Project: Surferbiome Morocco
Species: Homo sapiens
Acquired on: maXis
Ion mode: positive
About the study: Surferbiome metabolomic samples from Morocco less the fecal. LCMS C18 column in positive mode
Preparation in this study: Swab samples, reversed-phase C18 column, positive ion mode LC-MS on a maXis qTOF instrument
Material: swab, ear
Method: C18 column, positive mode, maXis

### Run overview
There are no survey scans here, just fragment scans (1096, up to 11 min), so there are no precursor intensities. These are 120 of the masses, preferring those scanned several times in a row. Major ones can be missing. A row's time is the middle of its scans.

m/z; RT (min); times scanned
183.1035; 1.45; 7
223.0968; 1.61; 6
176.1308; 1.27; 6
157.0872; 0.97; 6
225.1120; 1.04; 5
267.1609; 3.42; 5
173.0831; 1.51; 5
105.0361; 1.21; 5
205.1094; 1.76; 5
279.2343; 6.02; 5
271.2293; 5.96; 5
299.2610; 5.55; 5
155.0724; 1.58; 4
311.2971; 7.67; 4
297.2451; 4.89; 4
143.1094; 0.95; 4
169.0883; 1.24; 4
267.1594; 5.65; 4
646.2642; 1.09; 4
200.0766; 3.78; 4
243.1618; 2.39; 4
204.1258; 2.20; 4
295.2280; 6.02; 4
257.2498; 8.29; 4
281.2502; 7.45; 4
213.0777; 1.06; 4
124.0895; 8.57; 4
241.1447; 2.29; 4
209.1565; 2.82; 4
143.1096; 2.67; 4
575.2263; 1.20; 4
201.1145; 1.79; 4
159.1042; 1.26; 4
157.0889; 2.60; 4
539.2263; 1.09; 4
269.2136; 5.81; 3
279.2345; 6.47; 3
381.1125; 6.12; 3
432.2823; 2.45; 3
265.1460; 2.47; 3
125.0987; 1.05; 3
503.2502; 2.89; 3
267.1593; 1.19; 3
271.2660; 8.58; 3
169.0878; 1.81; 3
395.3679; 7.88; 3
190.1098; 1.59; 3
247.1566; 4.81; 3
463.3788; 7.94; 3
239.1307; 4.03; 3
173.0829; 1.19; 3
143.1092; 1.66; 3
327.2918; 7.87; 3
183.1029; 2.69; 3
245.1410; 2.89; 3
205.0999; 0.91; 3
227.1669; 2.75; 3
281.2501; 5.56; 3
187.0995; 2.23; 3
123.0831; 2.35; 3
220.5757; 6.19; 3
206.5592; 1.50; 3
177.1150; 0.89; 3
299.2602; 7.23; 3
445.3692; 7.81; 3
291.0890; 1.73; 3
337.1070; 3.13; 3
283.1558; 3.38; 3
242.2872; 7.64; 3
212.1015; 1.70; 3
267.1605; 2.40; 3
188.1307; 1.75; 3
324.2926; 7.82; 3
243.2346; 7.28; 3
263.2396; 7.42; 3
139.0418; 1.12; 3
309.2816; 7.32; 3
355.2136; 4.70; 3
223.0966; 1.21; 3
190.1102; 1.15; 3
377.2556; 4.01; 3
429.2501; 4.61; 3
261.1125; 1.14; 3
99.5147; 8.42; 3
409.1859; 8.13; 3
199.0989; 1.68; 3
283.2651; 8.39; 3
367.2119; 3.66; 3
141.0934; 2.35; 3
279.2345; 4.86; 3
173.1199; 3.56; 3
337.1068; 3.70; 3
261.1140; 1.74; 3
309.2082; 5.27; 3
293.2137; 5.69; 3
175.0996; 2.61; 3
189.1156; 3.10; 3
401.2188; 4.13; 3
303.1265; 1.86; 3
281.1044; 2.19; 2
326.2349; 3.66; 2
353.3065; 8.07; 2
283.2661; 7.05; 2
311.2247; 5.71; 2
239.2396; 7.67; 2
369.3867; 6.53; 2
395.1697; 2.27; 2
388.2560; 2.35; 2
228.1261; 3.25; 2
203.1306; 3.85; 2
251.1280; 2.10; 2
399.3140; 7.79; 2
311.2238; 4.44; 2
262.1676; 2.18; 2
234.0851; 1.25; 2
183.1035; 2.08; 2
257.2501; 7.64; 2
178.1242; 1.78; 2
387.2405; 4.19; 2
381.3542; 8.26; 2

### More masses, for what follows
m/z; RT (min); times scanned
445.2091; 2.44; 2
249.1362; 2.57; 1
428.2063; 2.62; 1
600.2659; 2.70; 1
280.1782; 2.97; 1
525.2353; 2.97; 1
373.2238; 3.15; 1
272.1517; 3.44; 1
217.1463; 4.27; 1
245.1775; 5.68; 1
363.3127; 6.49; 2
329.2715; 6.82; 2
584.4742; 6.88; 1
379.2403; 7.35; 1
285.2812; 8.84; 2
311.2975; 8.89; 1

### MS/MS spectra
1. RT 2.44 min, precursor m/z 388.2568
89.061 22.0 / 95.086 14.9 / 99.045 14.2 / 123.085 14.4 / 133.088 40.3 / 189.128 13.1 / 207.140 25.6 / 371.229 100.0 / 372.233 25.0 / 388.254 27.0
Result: Losses from the precursor: NH3 to 371.229. Likely Octaethylene glycol, OCCOCCOCCOCCOCCOCCOCCOCCO (C16H34O9, [M+NH4]+). Class: Organooxygen compounds. A better scan would help confirm this.
Candidates for C16H34O9 [M+NH4]+, with the chance of each: 81% Octaethylene glycol, OCCOCCOCCOCCOCCOCCOCCOCCO; 19% other

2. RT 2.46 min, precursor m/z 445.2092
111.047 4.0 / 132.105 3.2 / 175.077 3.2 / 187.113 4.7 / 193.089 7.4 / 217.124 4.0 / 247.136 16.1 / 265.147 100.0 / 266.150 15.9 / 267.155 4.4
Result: Assigned ions: 265.147 C15H21O4+, 247.136 C15H19O3+, 193.089 C11H13O3+. Level 3: C21H32O10 | [M+H]+ | CC(C=CC1(O)C2(C)COC1(C)CC(OC1OC(CO)C(O)C(O)C1O)C2)=CC(=O)O or isomer. Belongs to Lipids and lipid-like molecules / Prenol lipids.

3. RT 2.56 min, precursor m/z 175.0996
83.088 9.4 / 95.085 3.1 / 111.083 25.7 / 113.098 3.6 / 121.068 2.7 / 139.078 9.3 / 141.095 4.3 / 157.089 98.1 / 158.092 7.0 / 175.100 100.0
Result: Losses from the precursor: H2O to 157.089, CH2O2 + H2O to 111.083. Fragments: 157.089 C8H13O3+, 139.078 C8H11O2+, 111.083 C7H11O+, 83.088 C6H11+. Likely Suberic acid, O=C(O)CCCCCCC(=O)O (C8H14O4, [M+H]+). Class: Fatty Acyls.
Candidates for C8H14O4 [M+H]+, with the chance of each: 76% Suberic acid, O=C(O)CCCCCCC(=O)O; 24% other

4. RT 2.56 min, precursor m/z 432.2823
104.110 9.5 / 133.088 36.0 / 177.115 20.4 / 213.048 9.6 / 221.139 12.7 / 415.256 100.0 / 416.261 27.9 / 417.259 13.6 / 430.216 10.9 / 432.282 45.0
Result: Losses from the precursor: NH3 to 415.256. Likely Nonaethylene glycol, OCCOCCOCCOCCOCCOCCOCCOCCOCCO (C18H38O10, [M+NH4]+). Class: Organooxygen compounds. A better scan would help confirm this.
Candidates for C18H38O10 [M+NH4]+, with the chance of each: 81% Nonaethylene glycol, OCCOCCOCCOCCOCCOCCOCCOCCOCCO; 19% other

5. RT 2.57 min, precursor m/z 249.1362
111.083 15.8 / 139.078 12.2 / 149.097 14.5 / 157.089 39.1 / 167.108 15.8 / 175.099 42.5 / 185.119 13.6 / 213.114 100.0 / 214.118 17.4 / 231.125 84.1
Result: Losses from the precursor: H2O to 231.125, 2 H2O to 213.114, CH2O2 + H2O to 185.119. Assigned product ions: 231.125 C11H19O5+, 213.114 C11H17O4+, 175.099 C8H15O4+. Tentatively the lipid MG 8:1;O2 (C11H20O6, [M+H]+).

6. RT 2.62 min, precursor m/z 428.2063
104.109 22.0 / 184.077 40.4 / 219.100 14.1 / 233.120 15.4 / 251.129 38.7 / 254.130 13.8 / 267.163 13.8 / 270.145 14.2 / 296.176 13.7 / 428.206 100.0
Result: Tentatively the lipid LPC 9:1;O2 (C17H34NO9P, [M+H]+). A better scan would help confirm this.

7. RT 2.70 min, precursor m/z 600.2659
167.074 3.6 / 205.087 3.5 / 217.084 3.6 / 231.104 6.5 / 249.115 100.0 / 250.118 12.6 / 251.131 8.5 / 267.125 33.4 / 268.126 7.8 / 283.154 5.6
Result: Assigned product ions: 267.125 C14H19O5+, 251.131 C14H19O4+, 249.115 C14H17O4+, 231.104 C14H15O3+. Tentative: Lyoniresinol 9'-glucoside (C28H38O13, [M+NH4]+), COc1cc(C2c3c(cc(OC)c(O)c3OC)CC(CO)C2COC2OC(CO)C(O)C(O)C2O)cc(OC)c1O, or a close isomer. Ambiguous: COc1cc(C2c3c(cc(OC)c(O)c3OC)CC(COC3OC(CO)C(O)C(O)C3O)C2CO)cc(OC)c1O fits too. Compound class: Lignans, neolignans and related compounds > Lignan glycosides.

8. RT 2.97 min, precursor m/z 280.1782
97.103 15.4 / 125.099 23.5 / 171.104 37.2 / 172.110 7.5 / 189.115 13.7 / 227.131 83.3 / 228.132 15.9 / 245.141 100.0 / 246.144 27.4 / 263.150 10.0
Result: Fragments: 245.141 C12H21O5+, 227.131 C12H19O4+, 171.104 C9H15O3+, 125.099 C8H13O+. Level 3: C12H22O6 | [M+NH4]+ | MG 9:1;O2 or isomer. (monoacylglycerol)

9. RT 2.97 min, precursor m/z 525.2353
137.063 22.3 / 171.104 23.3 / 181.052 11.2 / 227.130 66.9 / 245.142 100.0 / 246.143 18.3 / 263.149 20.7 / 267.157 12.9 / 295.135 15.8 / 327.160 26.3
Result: Assigned ions: 327.160 C20H23O4+, 263.149 C12H23O6+, 245.142 C12H21O5+, 227.130 C12H19O4+, 181.052 C9H9O4+, 171.104 C9H15O3+. Tentatively Secoisolariciresinol monoglucoside, COc1cc(CC(CO)C(COC2OC(CO)C(O)C(O)C2O)Cc2ccc(O)c(OC)c2)ccc1O or a related isomer (C26H36O11, [M+H]+).
Candidates for C26H36O11 [M+H]+, with the chance of each: 27% Secoisolariciresinol monoglucoside, COc1cc(CC(CO)C(COC2OC(CO)C(O)C(O)C2O)Cc2ccc(O)c(OC)c2)ccc1O; 73% other

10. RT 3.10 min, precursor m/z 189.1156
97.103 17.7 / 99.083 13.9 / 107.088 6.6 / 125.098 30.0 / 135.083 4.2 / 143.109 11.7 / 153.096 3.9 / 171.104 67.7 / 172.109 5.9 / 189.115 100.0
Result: Losses from the precursor: H2O to 171.104, CH2O2 to 143.109, CH2O2 + H2O to 125.098. [M+H]+ of C9H16O4; best candidate, uncertain: Azelaic acid, O=C(O)CCCCCCCC(=O)O. Class: Fatty Acyls.
Candidates for C9H16O4 [M+H]+, with the chance of each: 68% Azelaic acid, O=C(O)CCCCCCCC(=O)O; 32% other

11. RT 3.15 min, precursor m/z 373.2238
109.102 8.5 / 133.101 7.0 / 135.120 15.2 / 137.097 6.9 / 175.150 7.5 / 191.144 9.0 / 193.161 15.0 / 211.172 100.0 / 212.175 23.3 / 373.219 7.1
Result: Losses from the precursor: C6H10O5 to 211.172, C6H12O6 to 193.161. Peaks explained: 211.172 C13H23O2+, 193.161 C13H21O+, 191.144 C13H19O+, 135.120 C10H15+. Tentatively CC1=C(CCC(C)OC2OC(CO)C(O)C(O)C2O)C(C)(C)CC(=O)C1 or a related isomer (C19H32O7, [M+H]+). Class: Fatty Acyls.

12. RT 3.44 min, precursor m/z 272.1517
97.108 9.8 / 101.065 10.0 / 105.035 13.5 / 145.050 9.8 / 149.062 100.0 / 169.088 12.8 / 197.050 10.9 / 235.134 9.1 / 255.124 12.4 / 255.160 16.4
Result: Losses from the precursor: NH3 to 255.124. [M+NH4]+ of C13H18O5; best candidate, uncertain: 2-[2-(2-hydroxyethoxy)ethoxy]ethyl benzoate, O=C(OCCOCCOCCO)c1ccccc1. Class: Benzene and substituted derivatives. A better scan would help confirm this.
Candidates for C13H18O5 [M+NH4]+, with the chance of each: 69% 2-[2-(2-hydroxyethoxy)ethoxy]ethyl benzoate, O=C(OCCOCCOCCO)c1ccccc1; 31% other

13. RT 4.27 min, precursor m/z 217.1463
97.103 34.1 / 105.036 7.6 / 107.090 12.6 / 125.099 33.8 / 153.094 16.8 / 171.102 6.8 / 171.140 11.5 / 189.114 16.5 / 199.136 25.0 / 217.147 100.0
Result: Losses from the precursor: H2O to 199.136, C2H4 to 189.114, CH2O2 to 171.140. Fragment formulas: 125.099 C8H13O+, 97.103 C7H13+. [M+H]+ of C11H20O4; best candidate, uncertain: azelaic acid monoethyl ester, CCOC(=O)CCCCCCCC(=O)O.
Candidates for C11H20O4 [M+H]+, with the chance of each: 66% azelaic acid monoethyl ester, CCOC(=O)CCCCCCCC(=O)O; 34% other

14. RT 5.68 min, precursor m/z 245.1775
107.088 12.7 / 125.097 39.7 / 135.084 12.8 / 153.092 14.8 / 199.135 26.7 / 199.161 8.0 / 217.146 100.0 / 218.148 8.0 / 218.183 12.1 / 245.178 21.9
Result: Losses from the precursor: C2H4 to 217.146, C2H6O to 199.135. Fragments: 217.146 C11H21O4+, 199.135 C11H19O3+, 125.097 C8H13O+, 107.088 C8H11+. [M+H]+ of C13H24O4; best candidate, uncertain: Diethyl azelate, CCOC(=O)CCCCCCCC(=O)OCC. Class: Fatty Acyls.
Candidates for C13H24O4 [M+H]+, with the chance of each: 60% Diethyl azelate, CCOC(=O)CCCCCCCC(=O)OCC; 3% diethyl 2-methyloctanedioate, CCOC(=O)CCCCCC(C)C(=O)OCC; 37% other

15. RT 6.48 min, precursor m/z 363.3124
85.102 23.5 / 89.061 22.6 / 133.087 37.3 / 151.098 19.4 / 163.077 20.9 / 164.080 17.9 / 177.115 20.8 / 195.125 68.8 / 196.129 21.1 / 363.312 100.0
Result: Assigned ions: 195.125 C8H19O5+, 151.098 C6H15O4+, 85.102 C6H13+. Tentatively 3,6,9,12-Tetraoxatetracosan-1-ol, CCCCCCCCCCCCOCCOCCOCCOCCO or a related isomer (C20H42O5, [M+H]+).

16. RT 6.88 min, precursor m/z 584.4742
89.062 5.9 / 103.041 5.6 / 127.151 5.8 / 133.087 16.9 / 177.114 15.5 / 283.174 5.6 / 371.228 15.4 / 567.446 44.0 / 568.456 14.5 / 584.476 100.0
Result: Losses from the precursor: NH3 to 567.446. Tentatively CCCCCCCCCCCCCCOCCOCCOCCOCCOCCOCCOCCOCCO or a related isomer (C30H62O9, [M+NH4]+). A better scan would help confirm this.

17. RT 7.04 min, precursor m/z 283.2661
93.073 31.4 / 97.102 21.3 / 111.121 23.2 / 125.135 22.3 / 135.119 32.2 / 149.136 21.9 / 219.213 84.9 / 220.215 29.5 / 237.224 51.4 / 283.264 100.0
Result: Losses from the precursor: C2H6O to 237.224. Peaks explained: 237.224 C16H29O+, 219.213 C16H27+. Tentatively the lipid FA 16:1 ethyl ester (C18H34O2, [M+H]+).

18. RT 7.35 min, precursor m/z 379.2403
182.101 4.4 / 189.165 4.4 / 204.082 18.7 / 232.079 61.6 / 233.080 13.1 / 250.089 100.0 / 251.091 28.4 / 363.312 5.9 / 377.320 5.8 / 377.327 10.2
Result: [M+NH4]+ of C24H27NO2; best candidate, uncertain: Octocrylene, CCCCC(CC)COC(=O)C(C#N)=C(c1ccccc1)c1ccccc1. A better scan would help confirm this.
Candidates for C24H27NO2 [M+NH4]+, with the chance of each: 53% Octocrylene, CCCCC(CC)COC(=O)C(C#N)=C(c1ccccc1)c1ccccc1; 47% other

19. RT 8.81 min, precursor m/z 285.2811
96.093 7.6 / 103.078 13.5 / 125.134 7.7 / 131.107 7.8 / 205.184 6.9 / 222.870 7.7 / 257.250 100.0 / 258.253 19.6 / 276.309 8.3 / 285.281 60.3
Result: Losses from the precursor: C2H4 to 257.250. Assigned product ions: 257.250 C16H33O2+, 131.107 C7H15O2+, 125.134 C9H17+, 103.078 C5H11O2+. Tentatively ethyl hexadecanoate, CCCCCCCCCCCCCCCC(=O)OCC or a related isomer (C18H36O2, [M+H]+). Class: Fatty Acyls.
Candidates for C18H36O2 [M+H]+, with the chance of each: 25% ethyl hexadecanoate, CCCCCCCCCCCCCCCC(=O)OCC; 8% stearic acid, CCCCCCCCCCCCCCCCCC(=O)O; 67% other

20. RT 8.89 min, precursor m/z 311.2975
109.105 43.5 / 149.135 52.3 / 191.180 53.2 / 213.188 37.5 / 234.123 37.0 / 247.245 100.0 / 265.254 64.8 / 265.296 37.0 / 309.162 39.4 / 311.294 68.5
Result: Losses from the precursor: C2H6O to 265.254. Peaks explained: 265.254 C18H33O+, 247.245 C18H31+. Likely the lipid FA 18:1 ethyl ester (C20H38O2, [M+H]+).

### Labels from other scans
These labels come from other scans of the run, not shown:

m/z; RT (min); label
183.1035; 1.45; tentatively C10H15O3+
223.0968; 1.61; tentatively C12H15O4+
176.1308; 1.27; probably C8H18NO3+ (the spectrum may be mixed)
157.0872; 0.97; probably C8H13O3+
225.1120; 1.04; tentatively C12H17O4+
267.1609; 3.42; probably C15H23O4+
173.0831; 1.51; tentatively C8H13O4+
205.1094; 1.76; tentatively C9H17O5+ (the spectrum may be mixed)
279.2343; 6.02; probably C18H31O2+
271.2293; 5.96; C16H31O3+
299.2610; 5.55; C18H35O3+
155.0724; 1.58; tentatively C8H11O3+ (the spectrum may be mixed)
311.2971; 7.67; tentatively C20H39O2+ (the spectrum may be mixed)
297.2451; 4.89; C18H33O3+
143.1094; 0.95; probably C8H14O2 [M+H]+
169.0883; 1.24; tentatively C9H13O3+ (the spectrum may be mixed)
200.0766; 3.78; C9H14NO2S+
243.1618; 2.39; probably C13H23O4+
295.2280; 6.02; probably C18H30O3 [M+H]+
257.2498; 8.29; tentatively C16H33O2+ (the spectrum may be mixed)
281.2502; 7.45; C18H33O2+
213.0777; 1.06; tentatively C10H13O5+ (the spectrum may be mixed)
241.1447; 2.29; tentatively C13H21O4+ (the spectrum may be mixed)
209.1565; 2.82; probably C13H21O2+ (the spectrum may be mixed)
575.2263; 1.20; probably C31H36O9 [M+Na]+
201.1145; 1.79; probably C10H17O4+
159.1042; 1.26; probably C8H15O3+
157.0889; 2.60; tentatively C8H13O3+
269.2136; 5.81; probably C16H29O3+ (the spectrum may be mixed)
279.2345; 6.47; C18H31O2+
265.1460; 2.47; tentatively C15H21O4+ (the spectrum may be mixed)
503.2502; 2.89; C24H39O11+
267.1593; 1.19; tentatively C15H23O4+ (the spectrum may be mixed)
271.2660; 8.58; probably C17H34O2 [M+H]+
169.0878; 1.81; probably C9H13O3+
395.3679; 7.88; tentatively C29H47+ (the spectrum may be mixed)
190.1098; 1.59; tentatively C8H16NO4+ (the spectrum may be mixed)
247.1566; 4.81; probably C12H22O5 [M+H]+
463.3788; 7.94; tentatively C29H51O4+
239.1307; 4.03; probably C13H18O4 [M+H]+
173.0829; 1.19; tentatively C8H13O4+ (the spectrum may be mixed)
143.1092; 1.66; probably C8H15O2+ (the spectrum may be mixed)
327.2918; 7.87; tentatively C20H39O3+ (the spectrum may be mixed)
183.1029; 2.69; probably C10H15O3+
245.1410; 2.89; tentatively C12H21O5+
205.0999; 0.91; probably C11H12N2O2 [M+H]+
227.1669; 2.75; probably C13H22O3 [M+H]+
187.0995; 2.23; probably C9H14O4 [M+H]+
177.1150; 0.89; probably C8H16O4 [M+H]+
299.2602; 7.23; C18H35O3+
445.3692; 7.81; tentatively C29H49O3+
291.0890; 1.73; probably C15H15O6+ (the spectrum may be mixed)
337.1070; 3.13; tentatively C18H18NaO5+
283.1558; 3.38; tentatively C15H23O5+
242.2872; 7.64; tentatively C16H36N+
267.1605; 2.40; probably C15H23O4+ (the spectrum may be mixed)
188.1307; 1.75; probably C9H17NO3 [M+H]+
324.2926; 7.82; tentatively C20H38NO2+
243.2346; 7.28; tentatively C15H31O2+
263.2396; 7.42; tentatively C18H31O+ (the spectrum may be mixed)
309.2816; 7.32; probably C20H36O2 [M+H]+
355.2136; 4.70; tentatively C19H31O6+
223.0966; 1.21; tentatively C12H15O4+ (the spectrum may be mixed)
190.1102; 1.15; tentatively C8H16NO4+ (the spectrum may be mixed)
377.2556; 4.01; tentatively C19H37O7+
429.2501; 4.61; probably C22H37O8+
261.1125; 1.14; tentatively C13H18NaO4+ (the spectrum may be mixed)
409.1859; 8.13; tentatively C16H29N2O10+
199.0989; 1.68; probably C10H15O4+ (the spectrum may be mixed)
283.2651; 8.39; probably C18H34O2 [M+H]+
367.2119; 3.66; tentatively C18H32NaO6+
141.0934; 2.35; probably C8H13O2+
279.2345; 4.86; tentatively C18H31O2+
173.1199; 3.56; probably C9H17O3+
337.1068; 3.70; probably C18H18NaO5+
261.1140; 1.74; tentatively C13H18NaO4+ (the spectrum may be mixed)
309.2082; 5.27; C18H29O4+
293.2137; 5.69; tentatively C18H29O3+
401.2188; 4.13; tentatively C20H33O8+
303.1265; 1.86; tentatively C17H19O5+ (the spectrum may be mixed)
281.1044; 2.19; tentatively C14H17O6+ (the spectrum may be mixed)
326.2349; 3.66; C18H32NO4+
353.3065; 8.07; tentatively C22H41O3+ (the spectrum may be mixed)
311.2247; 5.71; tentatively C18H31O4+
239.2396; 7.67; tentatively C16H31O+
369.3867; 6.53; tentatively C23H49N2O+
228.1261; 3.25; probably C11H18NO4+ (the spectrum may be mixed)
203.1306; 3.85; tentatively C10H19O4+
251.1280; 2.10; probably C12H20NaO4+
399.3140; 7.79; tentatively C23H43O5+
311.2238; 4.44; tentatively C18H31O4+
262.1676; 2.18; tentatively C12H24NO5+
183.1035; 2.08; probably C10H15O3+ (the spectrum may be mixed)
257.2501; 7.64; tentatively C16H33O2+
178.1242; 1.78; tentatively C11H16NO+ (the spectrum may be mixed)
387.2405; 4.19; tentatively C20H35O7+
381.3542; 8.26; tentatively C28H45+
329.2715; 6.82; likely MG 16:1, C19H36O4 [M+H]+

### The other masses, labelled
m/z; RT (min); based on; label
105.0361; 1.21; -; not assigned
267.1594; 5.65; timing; probably [M+Na]+ of the molecule that gives 245.1775 (tentatively Diethyl azelate), usually a lab contaminant
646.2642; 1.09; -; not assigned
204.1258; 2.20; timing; probably [M+NH4]+ of the molecule that gives 187.0995 (C9H14O4)
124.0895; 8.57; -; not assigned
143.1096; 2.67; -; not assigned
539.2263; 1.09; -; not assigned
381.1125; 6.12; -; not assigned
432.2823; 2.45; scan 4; likely Nonaethylene glycol, C18H38O10 [M+NH4]+, usually a lab contaminant
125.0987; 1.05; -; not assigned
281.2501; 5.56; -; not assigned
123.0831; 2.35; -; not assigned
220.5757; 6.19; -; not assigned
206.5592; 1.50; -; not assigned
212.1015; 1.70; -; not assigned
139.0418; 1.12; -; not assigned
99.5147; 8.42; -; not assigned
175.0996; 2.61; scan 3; likely Suberic acid, C8H14O4 [M+H]+
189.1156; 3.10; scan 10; tentatively Azelaic acid, C9H16O4 [M+H]+
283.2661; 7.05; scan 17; tentatively FA 16:1 ethyl ester, C18H34O2 [M+H]+
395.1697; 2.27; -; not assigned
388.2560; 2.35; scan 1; likely Octaethylene glycol, C16H34O9 [M+NH4]+, usually a lab contaminant
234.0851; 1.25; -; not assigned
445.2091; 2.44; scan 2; tentatively CC(C=CC1(O)C2(C)COC1(C)CC(OC1OC(CO)C(O)C(O)C1O)C2)=CC(=O)O or an isomer, C21H32O10 [M+H]+
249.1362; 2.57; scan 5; tentatively MG 8:1;O2, C11H20O6 [M+H]+
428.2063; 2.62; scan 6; tentatively LPC 9:1;O2, C17H34NO9P [M+H]+
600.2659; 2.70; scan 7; tentatively Lyoniresinol 9'-glucoside or an isomer, C28H38O13 [M+NH4]+
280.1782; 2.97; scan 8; tentatively MG 9:1;O2 or an isomer, C12H22O6 [M+NH4]+
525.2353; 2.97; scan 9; tentatively Secoisolariciresinol monoglucoside or an isomer, C26H36O11 [M+H]+
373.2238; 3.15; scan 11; tentatively CC1=C(CCC(C)OC2OC(CO)C(O)C(O)C2O)C(C)(C)CC(=O)C1 or an isomer, C19H32O7 [M+H]+
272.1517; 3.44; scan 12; tentatively 2-[2-(2-hydroxyethoxy)ethoxy]ethyl benzoate, C13H18O5 [M+NH4]+, usually a lab contaminant
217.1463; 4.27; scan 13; tentatively azelaic acid monoethyl ester, C11H20O4 [M+H]+
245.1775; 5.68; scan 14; tentatively Diethyl azelate, C13H24O4 [M+H]+, usually a lab contaminant
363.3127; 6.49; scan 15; tentatively 3,6,9,12-Tetraoxatetracosan-1-ol or an isomer, C20H42O5 [M+H]+, usually a lab contaminant
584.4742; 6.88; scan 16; tentatively CCCCCCCCCCCCCCOCCOCCOCCOCCOCCOCCOCCOCCO or an isomer, C30H62O9 [M+NH4]+, usually a lab contaminant
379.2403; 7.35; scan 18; tentatively Octocrylene, C24H27NO2 [M+NH4]+, usually a lab contaminant
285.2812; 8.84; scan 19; tentatively ethyl hexadecanoate or an isomer, C18H36O2 [M+H]+
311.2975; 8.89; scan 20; likely FA 18:1 ethyl ester, C20H38O2 [M+H]+

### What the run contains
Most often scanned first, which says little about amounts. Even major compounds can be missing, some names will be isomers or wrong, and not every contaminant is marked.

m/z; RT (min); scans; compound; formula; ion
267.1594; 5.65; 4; tentatively Diethyl azelate, usually a lab contaminant; C13H24O4; probably [M+Na]+
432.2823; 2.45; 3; likely Nonaethylene glycol, usually a lab contaminant; C18H38O10; [M+NH4]+
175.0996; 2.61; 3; likely Suberic acid; C8H14O4; [M+H]+
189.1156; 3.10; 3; tentatively Azelaic acid; C9H16O4; [M+H]+
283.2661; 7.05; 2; tentatively FA 16:1 ethyl ester; C18H34O2; [M+H]+
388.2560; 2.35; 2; likely Octaethylene glycol, usually a lab contaminant; C16H34O9; [M+NH4]+
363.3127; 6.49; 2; tentatively 3,6,9,12-Tetraoxatetracosan-1-ol or an isomer, usually a lab contaminant; C20H42O5; [M+H]+
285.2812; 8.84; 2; tentatively ethyl hexadecanoate or an isomer; C18H36O2; [M+H]+
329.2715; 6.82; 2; likely MG 16:1; C19H36O4; [M+H]+
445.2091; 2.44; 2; tentatively CC(C=CC1(O)C2(C)COC1(C)CC(OC1OC(CO)C(O)C(O)C1O)C2)=CC(=O)O or an isomer; C21H32O10; [M+H]+
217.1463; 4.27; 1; tentatively azelaic acid monoethyl ester; C11H20O4; [M+H]+
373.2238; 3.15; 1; tentatively CC1=C(CCC(C)OC2OC(CO)C(O)C(O)C2O)C(C)(C)CC(=O)C1 or an isomer; C19H32O7; [M+H]+
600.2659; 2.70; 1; tentatively Lyoniresinol 9'-glucoside or an isomer; C28H38O13; [M+NH4]+
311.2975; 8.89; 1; likely FA 18:1 ethyl ester; C20H38O2; [M+H]+
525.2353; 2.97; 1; tentatively Secoisolariciresinol monoglucoside or an isomer; C26H36O11; [M+H]+
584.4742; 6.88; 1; tentatively CCCCCCCCCCCCCCOCCOCCOCCOCCOCCOCCOCCOCCO or an isomer, usually a lab contaminant; C30H62O9; [M+NH4]+
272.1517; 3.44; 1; tentatively 2-[2-(2-hydroxyethoxy)ethoxy]ethyl benzoate, usually a lab contaminant; C13H18O5; [M+NH4]+
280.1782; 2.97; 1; tentatively MG 9:1;O2 or an isomer; C12H22O6; [M+NH4]+
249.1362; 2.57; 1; tentatively MG 8:1;O2; C11H20O6; [M+H]+
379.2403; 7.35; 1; tentatively Octocrylene, usually a lab contaminant; C24H27NO2; [M+NH4]+
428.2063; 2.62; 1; tentatively LPC 9:1;O2; C17H34NO9P; [M+H]+